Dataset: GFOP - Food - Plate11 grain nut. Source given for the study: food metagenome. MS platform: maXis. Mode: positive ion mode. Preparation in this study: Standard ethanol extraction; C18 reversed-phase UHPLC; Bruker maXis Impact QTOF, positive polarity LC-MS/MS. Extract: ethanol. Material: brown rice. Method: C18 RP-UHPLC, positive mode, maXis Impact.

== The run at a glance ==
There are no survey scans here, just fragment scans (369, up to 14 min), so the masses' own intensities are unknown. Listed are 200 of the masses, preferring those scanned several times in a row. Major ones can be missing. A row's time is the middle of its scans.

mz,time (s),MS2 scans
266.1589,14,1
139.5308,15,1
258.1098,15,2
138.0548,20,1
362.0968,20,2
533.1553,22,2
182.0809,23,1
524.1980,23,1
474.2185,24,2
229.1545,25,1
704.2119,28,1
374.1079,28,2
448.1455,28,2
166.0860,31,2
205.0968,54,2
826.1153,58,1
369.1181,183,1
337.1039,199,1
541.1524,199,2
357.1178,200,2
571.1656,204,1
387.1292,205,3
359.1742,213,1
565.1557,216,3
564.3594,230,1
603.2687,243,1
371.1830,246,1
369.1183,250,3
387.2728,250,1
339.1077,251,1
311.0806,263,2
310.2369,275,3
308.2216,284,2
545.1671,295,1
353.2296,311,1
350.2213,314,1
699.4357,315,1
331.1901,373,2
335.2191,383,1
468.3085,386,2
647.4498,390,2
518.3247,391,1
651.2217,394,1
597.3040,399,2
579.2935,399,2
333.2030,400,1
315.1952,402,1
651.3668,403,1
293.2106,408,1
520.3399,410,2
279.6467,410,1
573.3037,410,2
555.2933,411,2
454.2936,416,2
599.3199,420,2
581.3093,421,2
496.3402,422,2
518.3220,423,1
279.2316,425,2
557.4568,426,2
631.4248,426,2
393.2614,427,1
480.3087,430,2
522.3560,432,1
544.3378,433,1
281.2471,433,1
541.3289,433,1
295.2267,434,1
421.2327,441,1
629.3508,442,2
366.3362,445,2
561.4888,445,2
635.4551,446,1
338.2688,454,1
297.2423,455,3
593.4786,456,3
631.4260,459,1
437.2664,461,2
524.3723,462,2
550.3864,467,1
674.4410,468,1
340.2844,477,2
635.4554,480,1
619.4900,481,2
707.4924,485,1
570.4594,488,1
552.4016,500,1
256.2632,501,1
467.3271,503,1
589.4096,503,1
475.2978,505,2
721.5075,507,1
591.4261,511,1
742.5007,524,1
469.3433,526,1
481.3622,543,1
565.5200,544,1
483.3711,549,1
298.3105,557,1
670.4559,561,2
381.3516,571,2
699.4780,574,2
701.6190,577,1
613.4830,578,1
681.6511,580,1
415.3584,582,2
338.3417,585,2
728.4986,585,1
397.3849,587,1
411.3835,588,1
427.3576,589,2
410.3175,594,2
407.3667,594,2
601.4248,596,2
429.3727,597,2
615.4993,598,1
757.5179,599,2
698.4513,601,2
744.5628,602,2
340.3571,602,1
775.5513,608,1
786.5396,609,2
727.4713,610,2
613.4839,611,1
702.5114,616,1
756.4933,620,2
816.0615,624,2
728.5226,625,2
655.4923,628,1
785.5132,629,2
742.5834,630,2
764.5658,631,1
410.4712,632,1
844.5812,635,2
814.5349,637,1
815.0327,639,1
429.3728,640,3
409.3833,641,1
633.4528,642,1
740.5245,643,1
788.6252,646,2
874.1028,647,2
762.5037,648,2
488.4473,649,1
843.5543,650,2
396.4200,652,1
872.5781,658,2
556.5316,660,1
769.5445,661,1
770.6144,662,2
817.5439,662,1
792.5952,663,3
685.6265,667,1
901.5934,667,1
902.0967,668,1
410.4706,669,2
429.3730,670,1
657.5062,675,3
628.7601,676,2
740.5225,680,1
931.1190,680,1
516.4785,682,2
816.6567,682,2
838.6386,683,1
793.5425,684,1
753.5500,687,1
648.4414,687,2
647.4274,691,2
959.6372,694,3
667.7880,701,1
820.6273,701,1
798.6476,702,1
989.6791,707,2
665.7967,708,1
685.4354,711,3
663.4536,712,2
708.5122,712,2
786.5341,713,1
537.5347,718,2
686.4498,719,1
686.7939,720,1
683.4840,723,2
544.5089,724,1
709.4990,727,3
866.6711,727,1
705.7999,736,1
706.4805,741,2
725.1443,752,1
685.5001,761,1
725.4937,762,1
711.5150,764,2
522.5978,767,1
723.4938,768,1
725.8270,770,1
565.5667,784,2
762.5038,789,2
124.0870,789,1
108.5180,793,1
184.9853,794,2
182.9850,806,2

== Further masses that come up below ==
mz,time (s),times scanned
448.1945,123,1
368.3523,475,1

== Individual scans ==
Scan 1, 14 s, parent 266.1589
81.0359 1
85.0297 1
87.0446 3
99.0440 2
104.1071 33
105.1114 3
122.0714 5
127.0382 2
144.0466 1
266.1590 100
Tentatively C[N+](C)(C)CCOC1OC(CO)C(O)C(O)C1O or a related isomer (C11H24NO6, [M]+).
Peak assignments:
  87.0446 C4H7O2+ (C7H17NO4 lost)
  99.0440 C5H7O2+
  104.1071 C5H14NO+ (C6H10O5 lost)
  127.0382 C6H7O3+
  266.1590 C11H24NO6+ precursor

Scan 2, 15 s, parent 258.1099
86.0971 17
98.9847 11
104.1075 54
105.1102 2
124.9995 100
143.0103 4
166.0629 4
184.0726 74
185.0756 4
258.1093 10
[M+H]+, C8H20NO6P, C[N+](C)(C)CCOP(=O)([O-])OCC(O)CO, Glycero-3-phosphocholine [level 2]. Class: Glycerophospholipids.
Peak assignments:
  86.0971 C5H12N+ (C3H9O6P lost)
  98.9847 H4O4P+ (C8H17NO2 lost)
  104.1075 C5H14NO+ choline
  124.9995 C2H6O4P+ (C6H15NO2 lost)
  166.0629 C5H13NO3P+ (*P(=O)([O-])OCC[N+](C)(C)C)
  184.0726 C5H15NO4P+ phosphocholine head group
  258.1093 C8H21NO6P+ precursor

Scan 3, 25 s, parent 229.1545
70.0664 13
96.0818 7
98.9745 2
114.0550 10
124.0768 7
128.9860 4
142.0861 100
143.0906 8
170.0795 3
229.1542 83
[M]+ of C11H21N2O3; best candidate, uncertain: Tmap, CC(C(=O)N1CCCC1C(=O)[O-])[N+](C)(C)C.
Possible structures (probability):
  Tmap, CC(C(=O)N1CCCC1C(=O)[O-])[N+](C)(C)C as [M]+, p=0.68
  C[N+](C)(C)CCC(=O)N1CCCC1C(=O)O as [M]+ (in silico), p=0.03
  not listed, p=0.29
Peak assignments:
  96.0818 C6H10N+ (C5H11NO3 lost)
  114.0550 C5H8NO2+ (C6H13NO lost)
  124.0768 C7H10NO+ (C4H11NO2 lost)
  142.0861 C7H12NO2+ (C4H9NO lost)
  229.1542 C11H21N2O3+ precursor

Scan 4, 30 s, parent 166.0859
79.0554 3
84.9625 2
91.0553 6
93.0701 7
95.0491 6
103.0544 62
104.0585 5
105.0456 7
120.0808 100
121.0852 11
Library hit: Phenylalanine; C9H11NO2; [M+H]+; c1(CC(N)C(=O)O)ccccc1. (Organic acids and derivatives / Carboxylic acids and derivatives).
Peak assignments:
  79.0554 C6H7+ (*c1ccccc1)
  91.0553 C7H7+ benzyl/tropylium
  93.0701 C7H9+ (*Cc1ccccc1)
  95.0491 C6H7O+ (C3H5NO lost)
  103.0544 C8H7+ (CH5NO2 lost)
  120.0808 C8H10N+ phenylalanine immonium

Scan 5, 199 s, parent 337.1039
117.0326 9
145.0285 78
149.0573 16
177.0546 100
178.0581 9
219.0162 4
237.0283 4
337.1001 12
Likely p-Hydroxyphenethyl trans-ferulate, COc1cc(C=CC(=O)OCCc2ccc(O)cc2)ccc1O or a close isomer (C18H18O5, [M+Na]+).
Possible structures for C18H18O5 [M+Na]+ (probability):
  p-Hydroxyphenethyl trans-ferulate, COc1cc(C=CC(=O)OCCc2ccc(O)cc2)ccc1O, p=0.16
  not listed, p=0.84
Peak assignments:
  145.0285 C9H5O2+ (C9H13NaO3 lost)
  149.0573 C7H10NaO2+ (C11H8O3 lost)
  177.0546 C10H9O3+ (C8H9NaO2 lost)

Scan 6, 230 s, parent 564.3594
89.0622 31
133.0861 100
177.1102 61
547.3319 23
[M+NH4]+ of C24H50O13: dodecaethylene glycol, OCCOCCOCCOCCOCCOCCOCCOCCOCCOCCOCCOCCO. Class: Organooxygen compounds.
Possible structures for C24H50O13 [M+NH4]+ (probability):
  dodecaethylene glycol, OCCOCCOCCOCCOCCOCCOCCOCCOCCOCCOCCOCCO, p=0.94
  not listed, p=0.06
Peak assignments:
  133.0861 C6H13O3+ (*CCOCCOCCO)
  547.3319 C24H51O13+ (NH3 lost)

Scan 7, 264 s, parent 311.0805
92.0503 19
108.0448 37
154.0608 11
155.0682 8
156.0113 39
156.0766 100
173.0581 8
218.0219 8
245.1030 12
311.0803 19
[M+H]+ of C12H14N4O4S, probably Sulfadimethoxine, COc1cc(NS(=O)(=O)c2ccc(N)cc2)nc(OC)n1. Class: Benzene and substituted derivatives.
Possible structures for C12H14N4O4S [M+H]+ (probability):
  Sulfadimethoxine, COc1cc(NS(=O)(=O)c2ccc(N)cc2)nc(OC)n1, p=0.79
  sulphamoprine, COc1cc(OC)nc(NS(=O)(=O)c2ccc(N)cc2)n1, p=0.09
  Sulfadoxine, COc1ncnc(NS(=O)(=O)c2ccc(N)cc2)c1OC, p=0.05
  not listed, p=0.07
Peak assignments:
  92.0503 C6H6N+ (*c1ccc(N)cc1)
  108.0448 C6H6NO+
  154.0608 C6H8N3O2+ (*Nc1cc(OC)nc(OC)n1)
  156.0113 C6H6NO2S+ (*S(=O)(=O)c1ccc(N)cc1)
  156.0766 C6H10N3O2+ (*Nc1cc(OC)nc(OC)n1)
  245.1030 C12H13N4O2+ (H2O2S lost)
  311.0803 C12H15N4O4S+ precursor

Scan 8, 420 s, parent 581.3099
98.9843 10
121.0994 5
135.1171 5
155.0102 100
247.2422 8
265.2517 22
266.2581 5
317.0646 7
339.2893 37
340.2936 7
Tentatively the lipid LPI 18:1 (C27H51O12P, [M+H-H2O]+).
Peak assignments:
  98.9843 H4O4P+
  135.1171 C10H15+
  155.0102 C3H8O5P+
  247.2422 C18H31+
  265.2517 C18H33O+
  339.2893 C21H39O3+

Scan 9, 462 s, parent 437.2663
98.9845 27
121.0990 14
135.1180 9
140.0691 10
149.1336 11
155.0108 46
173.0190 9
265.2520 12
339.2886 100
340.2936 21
[M+H]+ of C21H41O7P. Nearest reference: LPA 18:1; the fit is partial. Class: lysophosphatidic acid.
Peak assignments:
  98.9845 H4O4P+
  135.1180 C10H15+
  149.1336 C11H17+
  155.0108 C3H8O5P+
  265.2520 C18H33O+ (C3H9O6P lost)
  339.2886 C21H39O3+ (H3PO4 lost)

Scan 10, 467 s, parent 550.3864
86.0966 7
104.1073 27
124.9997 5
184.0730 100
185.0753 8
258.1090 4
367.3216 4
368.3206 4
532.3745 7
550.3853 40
LPC 20:1, C28H56NO7P, [M+H]+; lysophosphatidylcholine by its class-specific fragments. The chain is known only by its carbons and double bonds.
Peak assignments:
  86.0966 C5H12N+
  104.1073 C5H14NO+
  124.9997 C2H6O4P+
  184.0730 C5H15NO4P+
  367.3216 C23H43O3+ (C5H14NO4P lost)
  532.3745 C28H55NO6P+ (H2O lost)
  550.3853 C28H57NO7P+ precursor

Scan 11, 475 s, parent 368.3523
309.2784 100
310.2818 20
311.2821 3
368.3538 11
Tentatively the lipid FA 18:1 ester of choline (C23H46NO2, [M]+).
Peak assignments:
  309.2784 C20H37O2+ (C3H9N lost)
  368.3538 C23H46NO2+ precursor

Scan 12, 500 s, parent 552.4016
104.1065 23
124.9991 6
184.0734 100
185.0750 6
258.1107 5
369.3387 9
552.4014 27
LPC 20:0, C28H58NO7P, [M+H]+; lysophosphatidylcholine by its class-specific fragments. The spectrum gives chain length, not branching or attachment site.
Peak assignments:
  104.1065 C5H14NO+
  124.9991 C2H6O4P+
  184.0734 C5H15NO4P+
  258.1107 C8H21NO6P+
  369.3387 C23H45O3+ (C5H14NO4P lost)
  552.4014 C28H59NO7P+ precursor

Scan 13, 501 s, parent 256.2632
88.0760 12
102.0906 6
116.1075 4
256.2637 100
Likely Palmitamide, CCCCCCCCCCCCCCCC(N)=O or a close isomer (C16H33NO, [M+H]+). Class: Fatty Acyls.
Peak assignments:
  88.0760 C4H10NO+ (C12H24 lost)
  102.0906 C5H12NO+ (C11H22 lost)
  116.1075 C6H14NO+ (C10H20 lost)
  256.2637 C16H34NO+ precursor

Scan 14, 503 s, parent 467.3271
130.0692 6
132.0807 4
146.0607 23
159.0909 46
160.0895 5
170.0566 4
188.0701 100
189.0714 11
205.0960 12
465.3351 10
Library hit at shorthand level: FA 18:2 amide of tryptophan | C29H42N2O3 | [M+H]+. Belongs to N-acyl amide.
Peak assignments:
  132.0807 C9H10N+
  146.0607 C9H8NO+
  188.0701 C11H10NO2+

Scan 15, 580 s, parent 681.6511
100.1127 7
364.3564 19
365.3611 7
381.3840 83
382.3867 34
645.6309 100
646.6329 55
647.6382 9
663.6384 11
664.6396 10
Tentatively CCCCCCC(O)CCCCCCCCCCC(=O)NCCCCCCNC(=O)CCCCCCCCCCC(O)CCCCCC or a related isomer (C42H84N2O4, [M+H]+). Class: Fatty Acyls.
Peak assignments:
  100.1127 C6H14N+
  364.3564 C24H46NO+
  381.3840 C24H49N2O+
  645.6309 C42H81N2O2+ (2 H2O lost)
  663.6384 C42H83N2O3+ (H2O lost)

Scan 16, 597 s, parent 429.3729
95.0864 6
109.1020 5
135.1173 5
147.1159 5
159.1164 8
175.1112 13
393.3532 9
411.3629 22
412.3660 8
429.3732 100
Tentatively CCC(CCC(C)C1CCC2C3C(=O)C=C4CC(O)CCC4(C)C3CCC12C)C(C)C or a related isomer (C29H48O2, [M+H]+). Class: Steroids and steroid derivatives.
Possible structures for C29H48O2 [M+H]+ (probability):
  CCC(CCC(C)C1CCC2C3C(=O)C=C4CC(O)CCC4(C)C3CCC12C)C(C)C, p=0.35
  CCC(CCC(C)C1CCC2C3C(C=O)=C4CC(O)CCC4(C)C3CCC12C)C(C)C, p=0.07
  Stigmastane-3,6-dione, CCC(CCC(C)C1CCC2C3CC(=O)C4CC(=O)CCC4(C)C3CCC12C)C(C)C, p=0.05
  not listed, p=0.53
Peak assignments:
  95.0864 C7H11+
  109.1020 C8H13+
  135.1173 C10H15+
  159.1164 C12H15+
  175.1112 C12H15O+
  393.3532 C29H45+ (2 H2O lost)
  411.3629 C29H47O+ (H2O lost)
  429.3732 C29H49O2+ precursor

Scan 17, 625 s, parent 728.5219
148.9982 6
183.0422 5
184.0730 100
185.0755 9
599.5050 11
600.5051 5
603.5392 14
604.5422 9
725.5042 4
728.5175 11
Fragments are those of a phosphatidylcholine. Mass fits PC 32:3, C40H74NO8P, as [M+H]+.
Peak assignments:
  183.0422 C5H12O5P+
  184.0730 C5H15NO4P+
  599.5050 C39H67O4+
  603.5392 C39H71O4+ (CH4NO4P lost)

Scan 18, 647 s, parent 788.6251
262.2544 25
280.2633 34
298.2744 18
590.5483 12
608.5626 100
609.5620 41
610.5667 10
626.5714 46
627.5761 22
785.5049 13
Tentatively the lipid HexCer 38:1;O4 (C44H85NO10, [M+H]+).
Peak assignments:
  262.2544 C18H32N+
  280.2633 C18H34NO+
  298.2744 C18H36NO2+
  590.5483 C38H72NO3+ (C6H14O7 lost)
  608.5626 C38H74NO4+ (C6H12O6 lost)
  609.5620 C42H73O2+
  626.5714 C38H76NO5+ (C6H10O5 lost)

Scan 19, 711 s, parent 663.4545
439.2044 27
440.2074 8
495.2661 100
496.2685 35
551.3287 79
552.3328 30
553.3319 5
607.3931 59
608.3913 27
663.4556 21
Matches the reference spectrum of Tris(2,4-di-tert-butylphenyl)phosphate. Formula C42H63O4P, ion [M+H]+, structure c1(C(C)(C)C)ccc(OP(=O)(Oc2ccc(C(C)(C)C)cc2C(C)(C)C)Oc2ccc(C(C)(C)C)cc2C(C)(C)C)c(C(C)(C)C)c1. (Organic phosphoric acids and derivatives).
Peak assignments:
  439.2044 C26H32O4P+
  495.2661 C30H40O4P+ (C12H24 lost)
  551.3287 C34H48O4P+ (C8H16 lost)
  607.3931 C38H56O4P+ (C4H8 lost)
  663.4556 C42H64O4P+ precursor

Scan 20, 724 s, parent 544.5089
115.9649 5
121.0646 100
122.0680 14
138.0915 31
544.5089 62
Tentatively N-[2-(4-hydroxyphenyl)ethyl]octacosanamide, CCCCCCCCCCCCCCCCCCCCCCCCCCCC(=O)NCCc1ccc(O)cc1 or a related isomer (C36H65NO2, [M+H]+). Class: Phenols.
Peak assignments:
  121.0646 C8H9O+
  138.0915 C8H12NO+
  544.5089 C36H66NO2+ precursor

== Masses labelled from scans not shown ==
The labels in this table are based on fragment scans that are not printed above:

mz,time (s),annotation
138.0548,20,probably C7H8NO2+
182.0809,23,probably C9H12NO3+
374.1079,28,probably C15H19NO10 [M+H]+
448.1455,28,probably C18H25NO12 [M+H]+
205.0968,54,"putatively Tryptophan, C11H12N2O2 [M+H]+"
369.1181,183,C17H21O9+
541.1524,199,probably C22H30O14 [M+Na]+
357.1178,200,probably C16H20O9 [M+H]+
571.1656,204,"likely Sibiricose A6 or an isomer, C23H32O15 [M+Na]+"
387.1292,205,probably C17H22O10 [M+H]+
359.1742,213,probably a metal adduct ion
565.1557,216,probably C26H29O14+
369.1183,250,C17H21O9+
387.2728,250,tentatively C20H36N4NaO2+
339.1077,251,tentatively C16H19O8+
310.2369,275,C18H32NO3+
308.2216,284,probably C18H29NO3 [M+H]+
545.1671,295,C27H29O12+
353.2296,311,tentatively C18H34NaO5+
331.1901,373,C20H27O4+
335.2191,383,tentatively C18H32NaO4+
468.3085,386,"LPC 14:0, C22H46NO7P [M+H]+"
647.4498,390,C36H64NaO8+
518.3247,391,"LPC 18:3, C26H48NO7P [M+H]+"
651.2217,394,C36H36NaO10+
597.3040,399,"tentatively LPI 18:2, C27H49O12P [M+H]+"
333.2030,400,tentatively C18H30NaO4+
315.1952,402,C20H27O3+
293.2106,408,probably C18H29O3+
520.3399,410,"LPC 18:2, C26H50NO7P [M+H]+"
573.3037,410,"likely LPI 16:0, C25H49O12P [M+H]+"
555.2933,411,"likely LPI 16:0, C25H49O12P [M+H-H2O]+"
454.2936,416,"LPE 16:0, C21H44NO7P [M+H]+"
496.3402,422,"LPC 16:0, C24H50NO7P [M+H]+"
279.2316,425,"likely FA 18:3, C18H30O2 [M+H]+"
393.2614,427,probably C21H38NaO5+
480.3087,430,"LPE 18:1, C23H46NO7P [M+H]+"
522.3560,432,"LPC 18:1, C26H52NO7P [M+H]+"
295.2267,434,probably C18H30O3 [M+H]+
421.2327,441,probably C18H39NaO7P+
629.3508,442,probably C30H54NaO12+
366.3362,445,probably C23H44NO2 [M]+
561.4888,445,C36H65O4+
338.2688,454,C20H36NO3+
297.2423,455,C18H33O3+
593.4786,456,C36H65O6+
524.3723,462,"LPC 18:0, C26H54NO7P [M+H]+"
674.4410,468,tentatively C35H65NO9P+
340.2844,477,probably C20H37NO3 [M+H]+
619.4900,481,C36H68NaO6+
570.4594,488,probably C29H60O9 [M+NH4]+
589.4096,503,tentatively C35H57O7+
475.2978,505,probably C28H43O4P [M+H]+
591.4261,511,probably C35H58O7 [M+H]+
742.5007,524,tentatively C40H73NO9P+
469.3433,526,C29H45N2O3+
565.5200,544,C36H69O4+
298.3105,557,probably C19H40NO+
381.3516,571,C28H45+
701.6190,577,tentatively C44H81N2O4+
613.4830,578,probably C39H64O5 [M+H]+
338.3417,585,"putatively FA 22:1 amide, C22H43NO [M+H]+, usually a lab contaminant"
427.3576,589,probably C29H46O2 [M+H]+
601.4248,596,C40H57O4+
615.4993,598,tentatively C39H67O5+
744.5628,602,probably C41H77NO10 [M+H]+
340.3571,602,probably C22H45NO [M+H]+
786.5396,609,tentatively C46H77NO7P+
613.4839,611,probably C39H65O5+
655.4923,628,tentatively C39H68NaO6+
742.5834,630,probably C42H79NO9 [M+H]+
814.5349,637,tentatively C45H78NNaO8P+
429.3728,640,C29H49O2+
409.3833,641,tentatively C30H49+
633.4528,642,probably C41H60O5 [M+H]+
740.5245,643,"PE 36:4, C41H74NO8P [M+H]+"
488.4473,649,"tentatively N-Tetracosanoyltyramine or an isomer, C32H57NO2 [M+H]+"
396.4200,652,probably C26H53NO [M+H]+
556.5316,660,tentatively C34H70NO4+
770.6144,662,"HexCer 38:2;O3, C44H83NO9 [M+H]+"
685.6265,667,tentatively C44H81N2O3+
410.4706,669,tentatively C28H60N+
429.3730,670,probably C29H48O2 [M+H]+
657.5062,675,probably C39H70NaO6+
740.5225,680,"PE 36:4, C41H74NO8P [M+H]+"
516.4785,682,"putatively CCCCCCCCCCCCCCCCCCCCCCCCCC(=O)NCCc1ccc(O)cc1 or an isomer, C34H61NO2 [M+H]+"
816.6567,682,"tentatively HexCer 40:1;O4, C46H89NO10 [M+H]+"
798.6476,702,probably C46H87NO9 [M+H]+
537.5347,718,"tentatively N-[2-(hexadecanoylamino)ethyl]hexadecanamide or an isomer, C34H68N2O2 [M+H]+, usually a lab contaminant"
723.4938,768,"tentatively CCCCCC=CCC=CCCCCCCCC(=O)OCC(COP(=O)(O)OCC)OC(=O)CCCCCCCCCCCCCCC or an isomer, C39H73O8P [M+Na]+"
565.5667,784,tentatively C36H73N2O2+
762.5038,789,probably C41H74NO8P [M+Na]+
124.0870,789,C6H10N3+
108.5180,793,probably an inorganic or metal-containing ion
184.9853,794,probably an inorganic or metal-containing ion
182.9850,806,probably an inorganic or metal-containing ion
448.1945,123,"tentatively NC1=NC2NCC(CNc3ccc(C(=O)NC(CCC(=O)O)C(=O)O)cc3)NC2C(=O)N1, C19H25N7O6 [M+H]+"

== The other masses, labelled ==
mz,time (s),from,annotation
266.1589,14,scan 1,"tentatively C[N+](C)(C)CCOC1OC(CO)C(O)C(O)C1O or an isomer, C11H24NO6 [M]+"
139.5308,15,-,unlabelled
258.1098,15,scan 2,"putatively Glycero-3-phosphocholine, C8H20NO6P [M+H]+"
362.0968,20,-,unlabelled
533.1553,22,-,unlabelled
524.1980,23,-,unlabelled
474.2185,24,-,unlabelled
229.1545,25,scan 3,"tentatively Tmap, C11H21N2O3 [M]+"
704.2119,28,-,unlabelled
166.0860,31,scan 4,"putatively Phenylalanine, C9H11NO2 [M+H]+"
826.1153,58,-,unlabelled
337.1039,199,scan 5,"likely p-Hydroxyphenethyl trans-ferulate or an isomer, C18H18O5 [M+Na]+"
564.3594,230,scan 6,"dodecaethylene glycol, C24H50O13 [M+NH4]+, usually a lab contaminant"
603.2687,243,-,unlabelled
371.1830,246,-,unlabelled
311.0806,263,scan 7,"likely Sulfadimethoxine, C12H14N4O4S [M+H]+, often an added standard"
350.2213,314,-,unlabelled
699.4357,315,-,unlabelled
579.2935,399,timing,probably [M+H-H2O]+ of the molecule that gives 597.3040 (tentatively LPI 18:2)
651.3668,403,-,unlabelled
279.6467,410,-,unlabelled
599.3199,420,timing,probably [M+H]+ of the molecule that gives 581.3093 (tentatively LPI 18:1)
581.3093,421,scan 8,"tentatively LPI 18:1, C27H51O12P [M+H-H2O]+"
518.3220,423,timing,probably [M+Na]+ of the molecule that gives 496.3402 (LPC 16:0)
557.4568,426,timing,probably [2M+H]+ of the molecule that gives 279.2316 (likely FA 18:3)
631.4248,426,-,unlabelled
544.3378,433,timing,probably [M+Na]+ of the molecule that gives 522.3560 (LPC 18:1)
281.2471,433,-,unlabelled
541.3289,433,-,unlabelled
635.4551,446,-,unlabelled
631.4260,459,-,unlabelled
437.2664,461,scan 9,"tentatively LPA 18:1 or an isomer, C21H41O7P [M+H]+"
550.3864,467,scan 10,"LPC 20:1, C28H56NO7P [M+H]+"
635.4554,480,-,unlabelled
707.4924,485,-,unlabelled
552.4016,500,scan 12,"LPC 20:0, C28H58NO7P [M+H]+"
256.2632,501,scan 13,"likely Palmitamide or an isomer, C16H33NO [M+H]+, usually a lab contaminant"
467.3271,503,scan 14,"putatively FA 18:2 amide of tryptophan, C29H42N2O3 [M+H]+"
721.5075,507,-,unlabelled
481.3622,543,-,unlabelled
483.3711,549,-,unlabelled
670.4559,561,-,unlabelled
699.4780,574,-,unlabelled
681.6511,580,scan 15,"tentatively CCCCCCC(O)CCCCCCCCCCC(=O)NCCCCCCNC(=O)CCCCCCCCCCC(O)CCCCCC or an isomer, C42H84N2O4 [M+H]+, usually a lab contaminant"
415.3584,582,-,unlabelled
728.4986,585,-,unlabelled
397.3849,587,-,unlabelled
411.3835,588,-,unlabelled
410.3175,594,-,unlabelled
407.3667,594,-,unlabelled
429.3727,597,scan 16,"tentatively CCC(CCC(C)C1CCC2C3C(=O)C=C4CC(O)CCC4(C)C3CCC12C)C(C)C or an isomer, C29H48O2 [M+H]+"
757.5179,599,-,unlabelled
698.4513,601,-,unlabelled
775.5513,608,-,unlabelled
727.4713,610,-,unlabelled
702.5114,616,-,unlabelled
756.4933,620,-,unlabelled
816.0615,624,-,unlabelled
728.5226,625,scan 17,"PC 32:3, C40H74NO8P [M+H]+"
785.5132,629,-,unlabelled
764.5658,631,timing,probably [M+Na]+ of the molecule that gives 742.5834 (C42H79NO9)
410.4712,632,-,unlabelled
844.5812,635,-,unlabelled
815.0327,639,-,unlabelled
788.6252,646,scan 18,"tentatively HexCer 38:1;O4, C44H85NO10 [M+H]+"
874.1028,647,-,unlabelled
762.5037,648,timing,probably [M+Na]+ of the molecule that gives 740.5245 (PE 36:4)
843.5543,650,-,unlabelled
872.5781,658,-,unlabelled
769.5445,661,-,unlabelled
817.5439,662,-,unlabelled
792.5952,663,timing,probably [M+Na]+ of the molecule that gives 770.6144 (HexCer 38:2;O3)
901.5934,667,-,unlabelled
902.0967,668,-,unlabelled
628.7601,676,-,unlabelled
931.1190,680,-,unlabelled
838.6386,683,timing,probably [M+Na]+ of the molecule that gives 816.6567 (tentatively HexCer 40:1;O4)
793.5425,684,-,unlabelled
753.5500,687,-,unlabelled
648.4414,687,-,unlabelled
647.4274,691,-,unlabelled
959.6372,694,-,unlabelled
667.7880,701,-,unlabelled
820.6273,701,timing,probably [M+Na]+ of the molecule that gives 798.6476 (C46H87NO9)
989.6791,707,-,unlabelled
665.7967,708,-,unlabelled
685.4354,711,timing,"probably [M+Na]+ of the molecule that gives 663.4536 (putatively Tris(2,4-di-tert-butylphenyl)phosphate), usually a lab contaminant"
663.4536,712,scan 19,"putatively Tris(2,4-di-tert-butylphenyl)phosphate, C42H63O4P [M+H]+, usually a lab contaminant"
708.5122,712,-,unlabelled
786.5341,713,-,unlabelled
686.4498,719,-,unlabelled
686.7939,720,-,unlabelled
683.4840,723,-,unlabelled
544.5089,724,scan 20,"tentatively N-[2-(4-hydroxyphenyl)ethyl]octacosanamide or an isomer, C36H65NO2 [M+H]+"
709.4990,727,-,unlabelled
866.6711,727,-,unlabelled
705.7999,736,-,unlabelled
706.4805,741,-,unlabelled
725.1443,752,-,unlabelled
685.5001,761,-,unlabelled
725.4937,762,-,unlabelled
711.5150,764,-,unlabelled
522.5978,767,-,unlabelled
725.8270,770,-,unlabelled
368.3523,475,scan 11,"tentatively FA 18:1 ester of choline, C23H46NO2 [M]+"

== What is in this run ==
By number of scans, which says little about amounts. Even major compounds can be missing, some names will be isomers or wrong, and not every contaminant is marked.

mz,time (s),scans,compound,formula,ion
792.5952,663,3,HexCer 38:2;O3,C44H83NO9,probably [M+Na]+
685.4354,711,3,"putatively Tris(2,4-di-tert-butylphenyl)phosphate, usually a lab contaminant",C42H63O4P,probably [M+Na]+
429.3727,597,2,tentatively CCC(CCC(C)C1CCC2C3C(=O)C=C4CC(O)CCC4(C)C3CCC12C)C(C)C or an isomer,C29H48O2,[M+H]+
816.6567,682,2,tentatively HexCer 40:1;O4,C46H89NO10,[M+H]+
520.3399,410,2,LPC 18:2,C26H50NO7P,[M+H]+
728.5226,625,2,PC 32:3,C40H74NO8P,[M+H]+
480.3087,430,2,LPE 18:1,C23H46NO7P,[M+H]+
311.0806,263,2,"likely Sulfadimethoxine, often an added standard",C12H14N4O4S,[M+H]+
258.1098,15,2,putatively Glycero-3-phosphocholine,C8H20NO6P,[M+H]+
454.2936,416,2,LPE 16:0,C21H44NO7P,[M+H]+
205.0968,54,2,putatively Tryptophan,C11H12N2O2,[M+H]+
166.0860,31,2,putatively Phenylalanine,C9H11NO2,[M+H]+
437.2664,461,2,tentatively LPA 18:1 or an isomer,C21H41O7P,[M+H]+
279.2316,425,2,likely FA 18:3,C18H30O2,[M+H]+
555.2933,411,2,likely LPI 16:0,C25H49O12P,[M+H-H2O]+
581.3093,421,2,tentatively LPI 18:1,C27H51O12P,[M+H-H2O]+
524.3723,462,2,LPC 18:0,C26H54NO7P,[M+H]+
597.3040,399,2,tentatively LPI 18:2,C27H49O12P,[M+H]+
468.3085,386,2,LPC 14:0,C22H46NO7P,[M+H]+
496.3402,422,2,LPC 16:0,C24H50NO7P,[M+H]+
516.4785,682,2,putatively CCCCCCCCCCCCCCCCCCCCCCCCCC(=O)NCCc1ccc(O)cc1 or an isomer,C34H61NO2,[M+H]+
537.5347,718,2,"tentatively N-[2-(hexadecanoylamino)ethyl]hexadecanamide or an isomer, usually a lab contaminant",C34H68N2O2,[M+H]+
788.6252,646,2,tentatively HexCer 38:1;O4,C44H85NO10,[M+H]+
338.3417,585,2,"putatively FA 22:1 amide, usually a lab contaminant",C22H43NO,[M+H]+
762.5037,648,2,PE 36:4,C41H74NO8P,probably [M+Na]+
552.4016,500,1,LPC 20:0,C28H58NO7P,[M+H]+
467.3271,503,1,putatively FA 18:2 amide of tryptophan,C29H42N2O3,[M+H]+
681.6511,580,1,"tentatively CCCCCCC(O)CCCCCCCCCCC(=O)NCCCCCCNC(=O)CCCCCCCCCCC(O)CCCCCC or an isomer, usually a lab contaminant",C42H84N2O4,[M+H]+
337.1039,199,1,likely p-Hydroxyphenethyl trans-ferulate or an isomer,C18H18O5,[M+Na]+
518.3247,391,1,LPC 18:3,C26H48NO7P,[M+H]+
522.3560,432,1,LPC 18:1,C26H52NO7P,[M+H]+
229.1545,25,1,tentatively Tmap,C11H21N2O3,[M]+
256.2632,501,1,"likely Palmitamide or an isomer, usually a lab contaminant",C16H33NO,[M+H]+
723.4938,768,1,tentatively CCCCCC=CCC=CCCCCCCCC(=O)OCC(COP(=O)(O)OCC)OC(=O)CCCCCCCCCCCCCCC or an isomer,C39H73O8P,[M+Na]+
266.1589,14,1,tentatively C[N+](C)(C)CCOC1OC(CO)C(O)C(O)C1O or an isomer,C11H24NO6,[M]+
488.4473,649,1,tentatively N-Tetracosanoyltyramine or an isomer,C32H57NO2,[M+H]+
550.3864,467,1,LPC 20:1,C28H56NO7P,[M+H]+
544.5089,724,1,tentatively N-[2-(4-hydroxyphenyl)ethyl]octacosanamide or an isomer,C36H65NO2,[M+H]+
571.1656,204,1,likely Sibiricose A6 or an isomer,C23H32O15,[M+Na]+
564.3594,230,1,"dodecaethylene glycol, usually a lab contaminant",C24H50O13,[M+NH4]+
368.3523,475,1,tentatively FA 18:1 ester of choline,C23H46NO2,[M]+
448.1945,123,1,tentatively NC1=NC2NCC(CNc3ccc(C(=O)NC(CCC(=O)O)C(=O)O)cc3)NC2C(=O)N1,C19H25N7O6,[M+H]+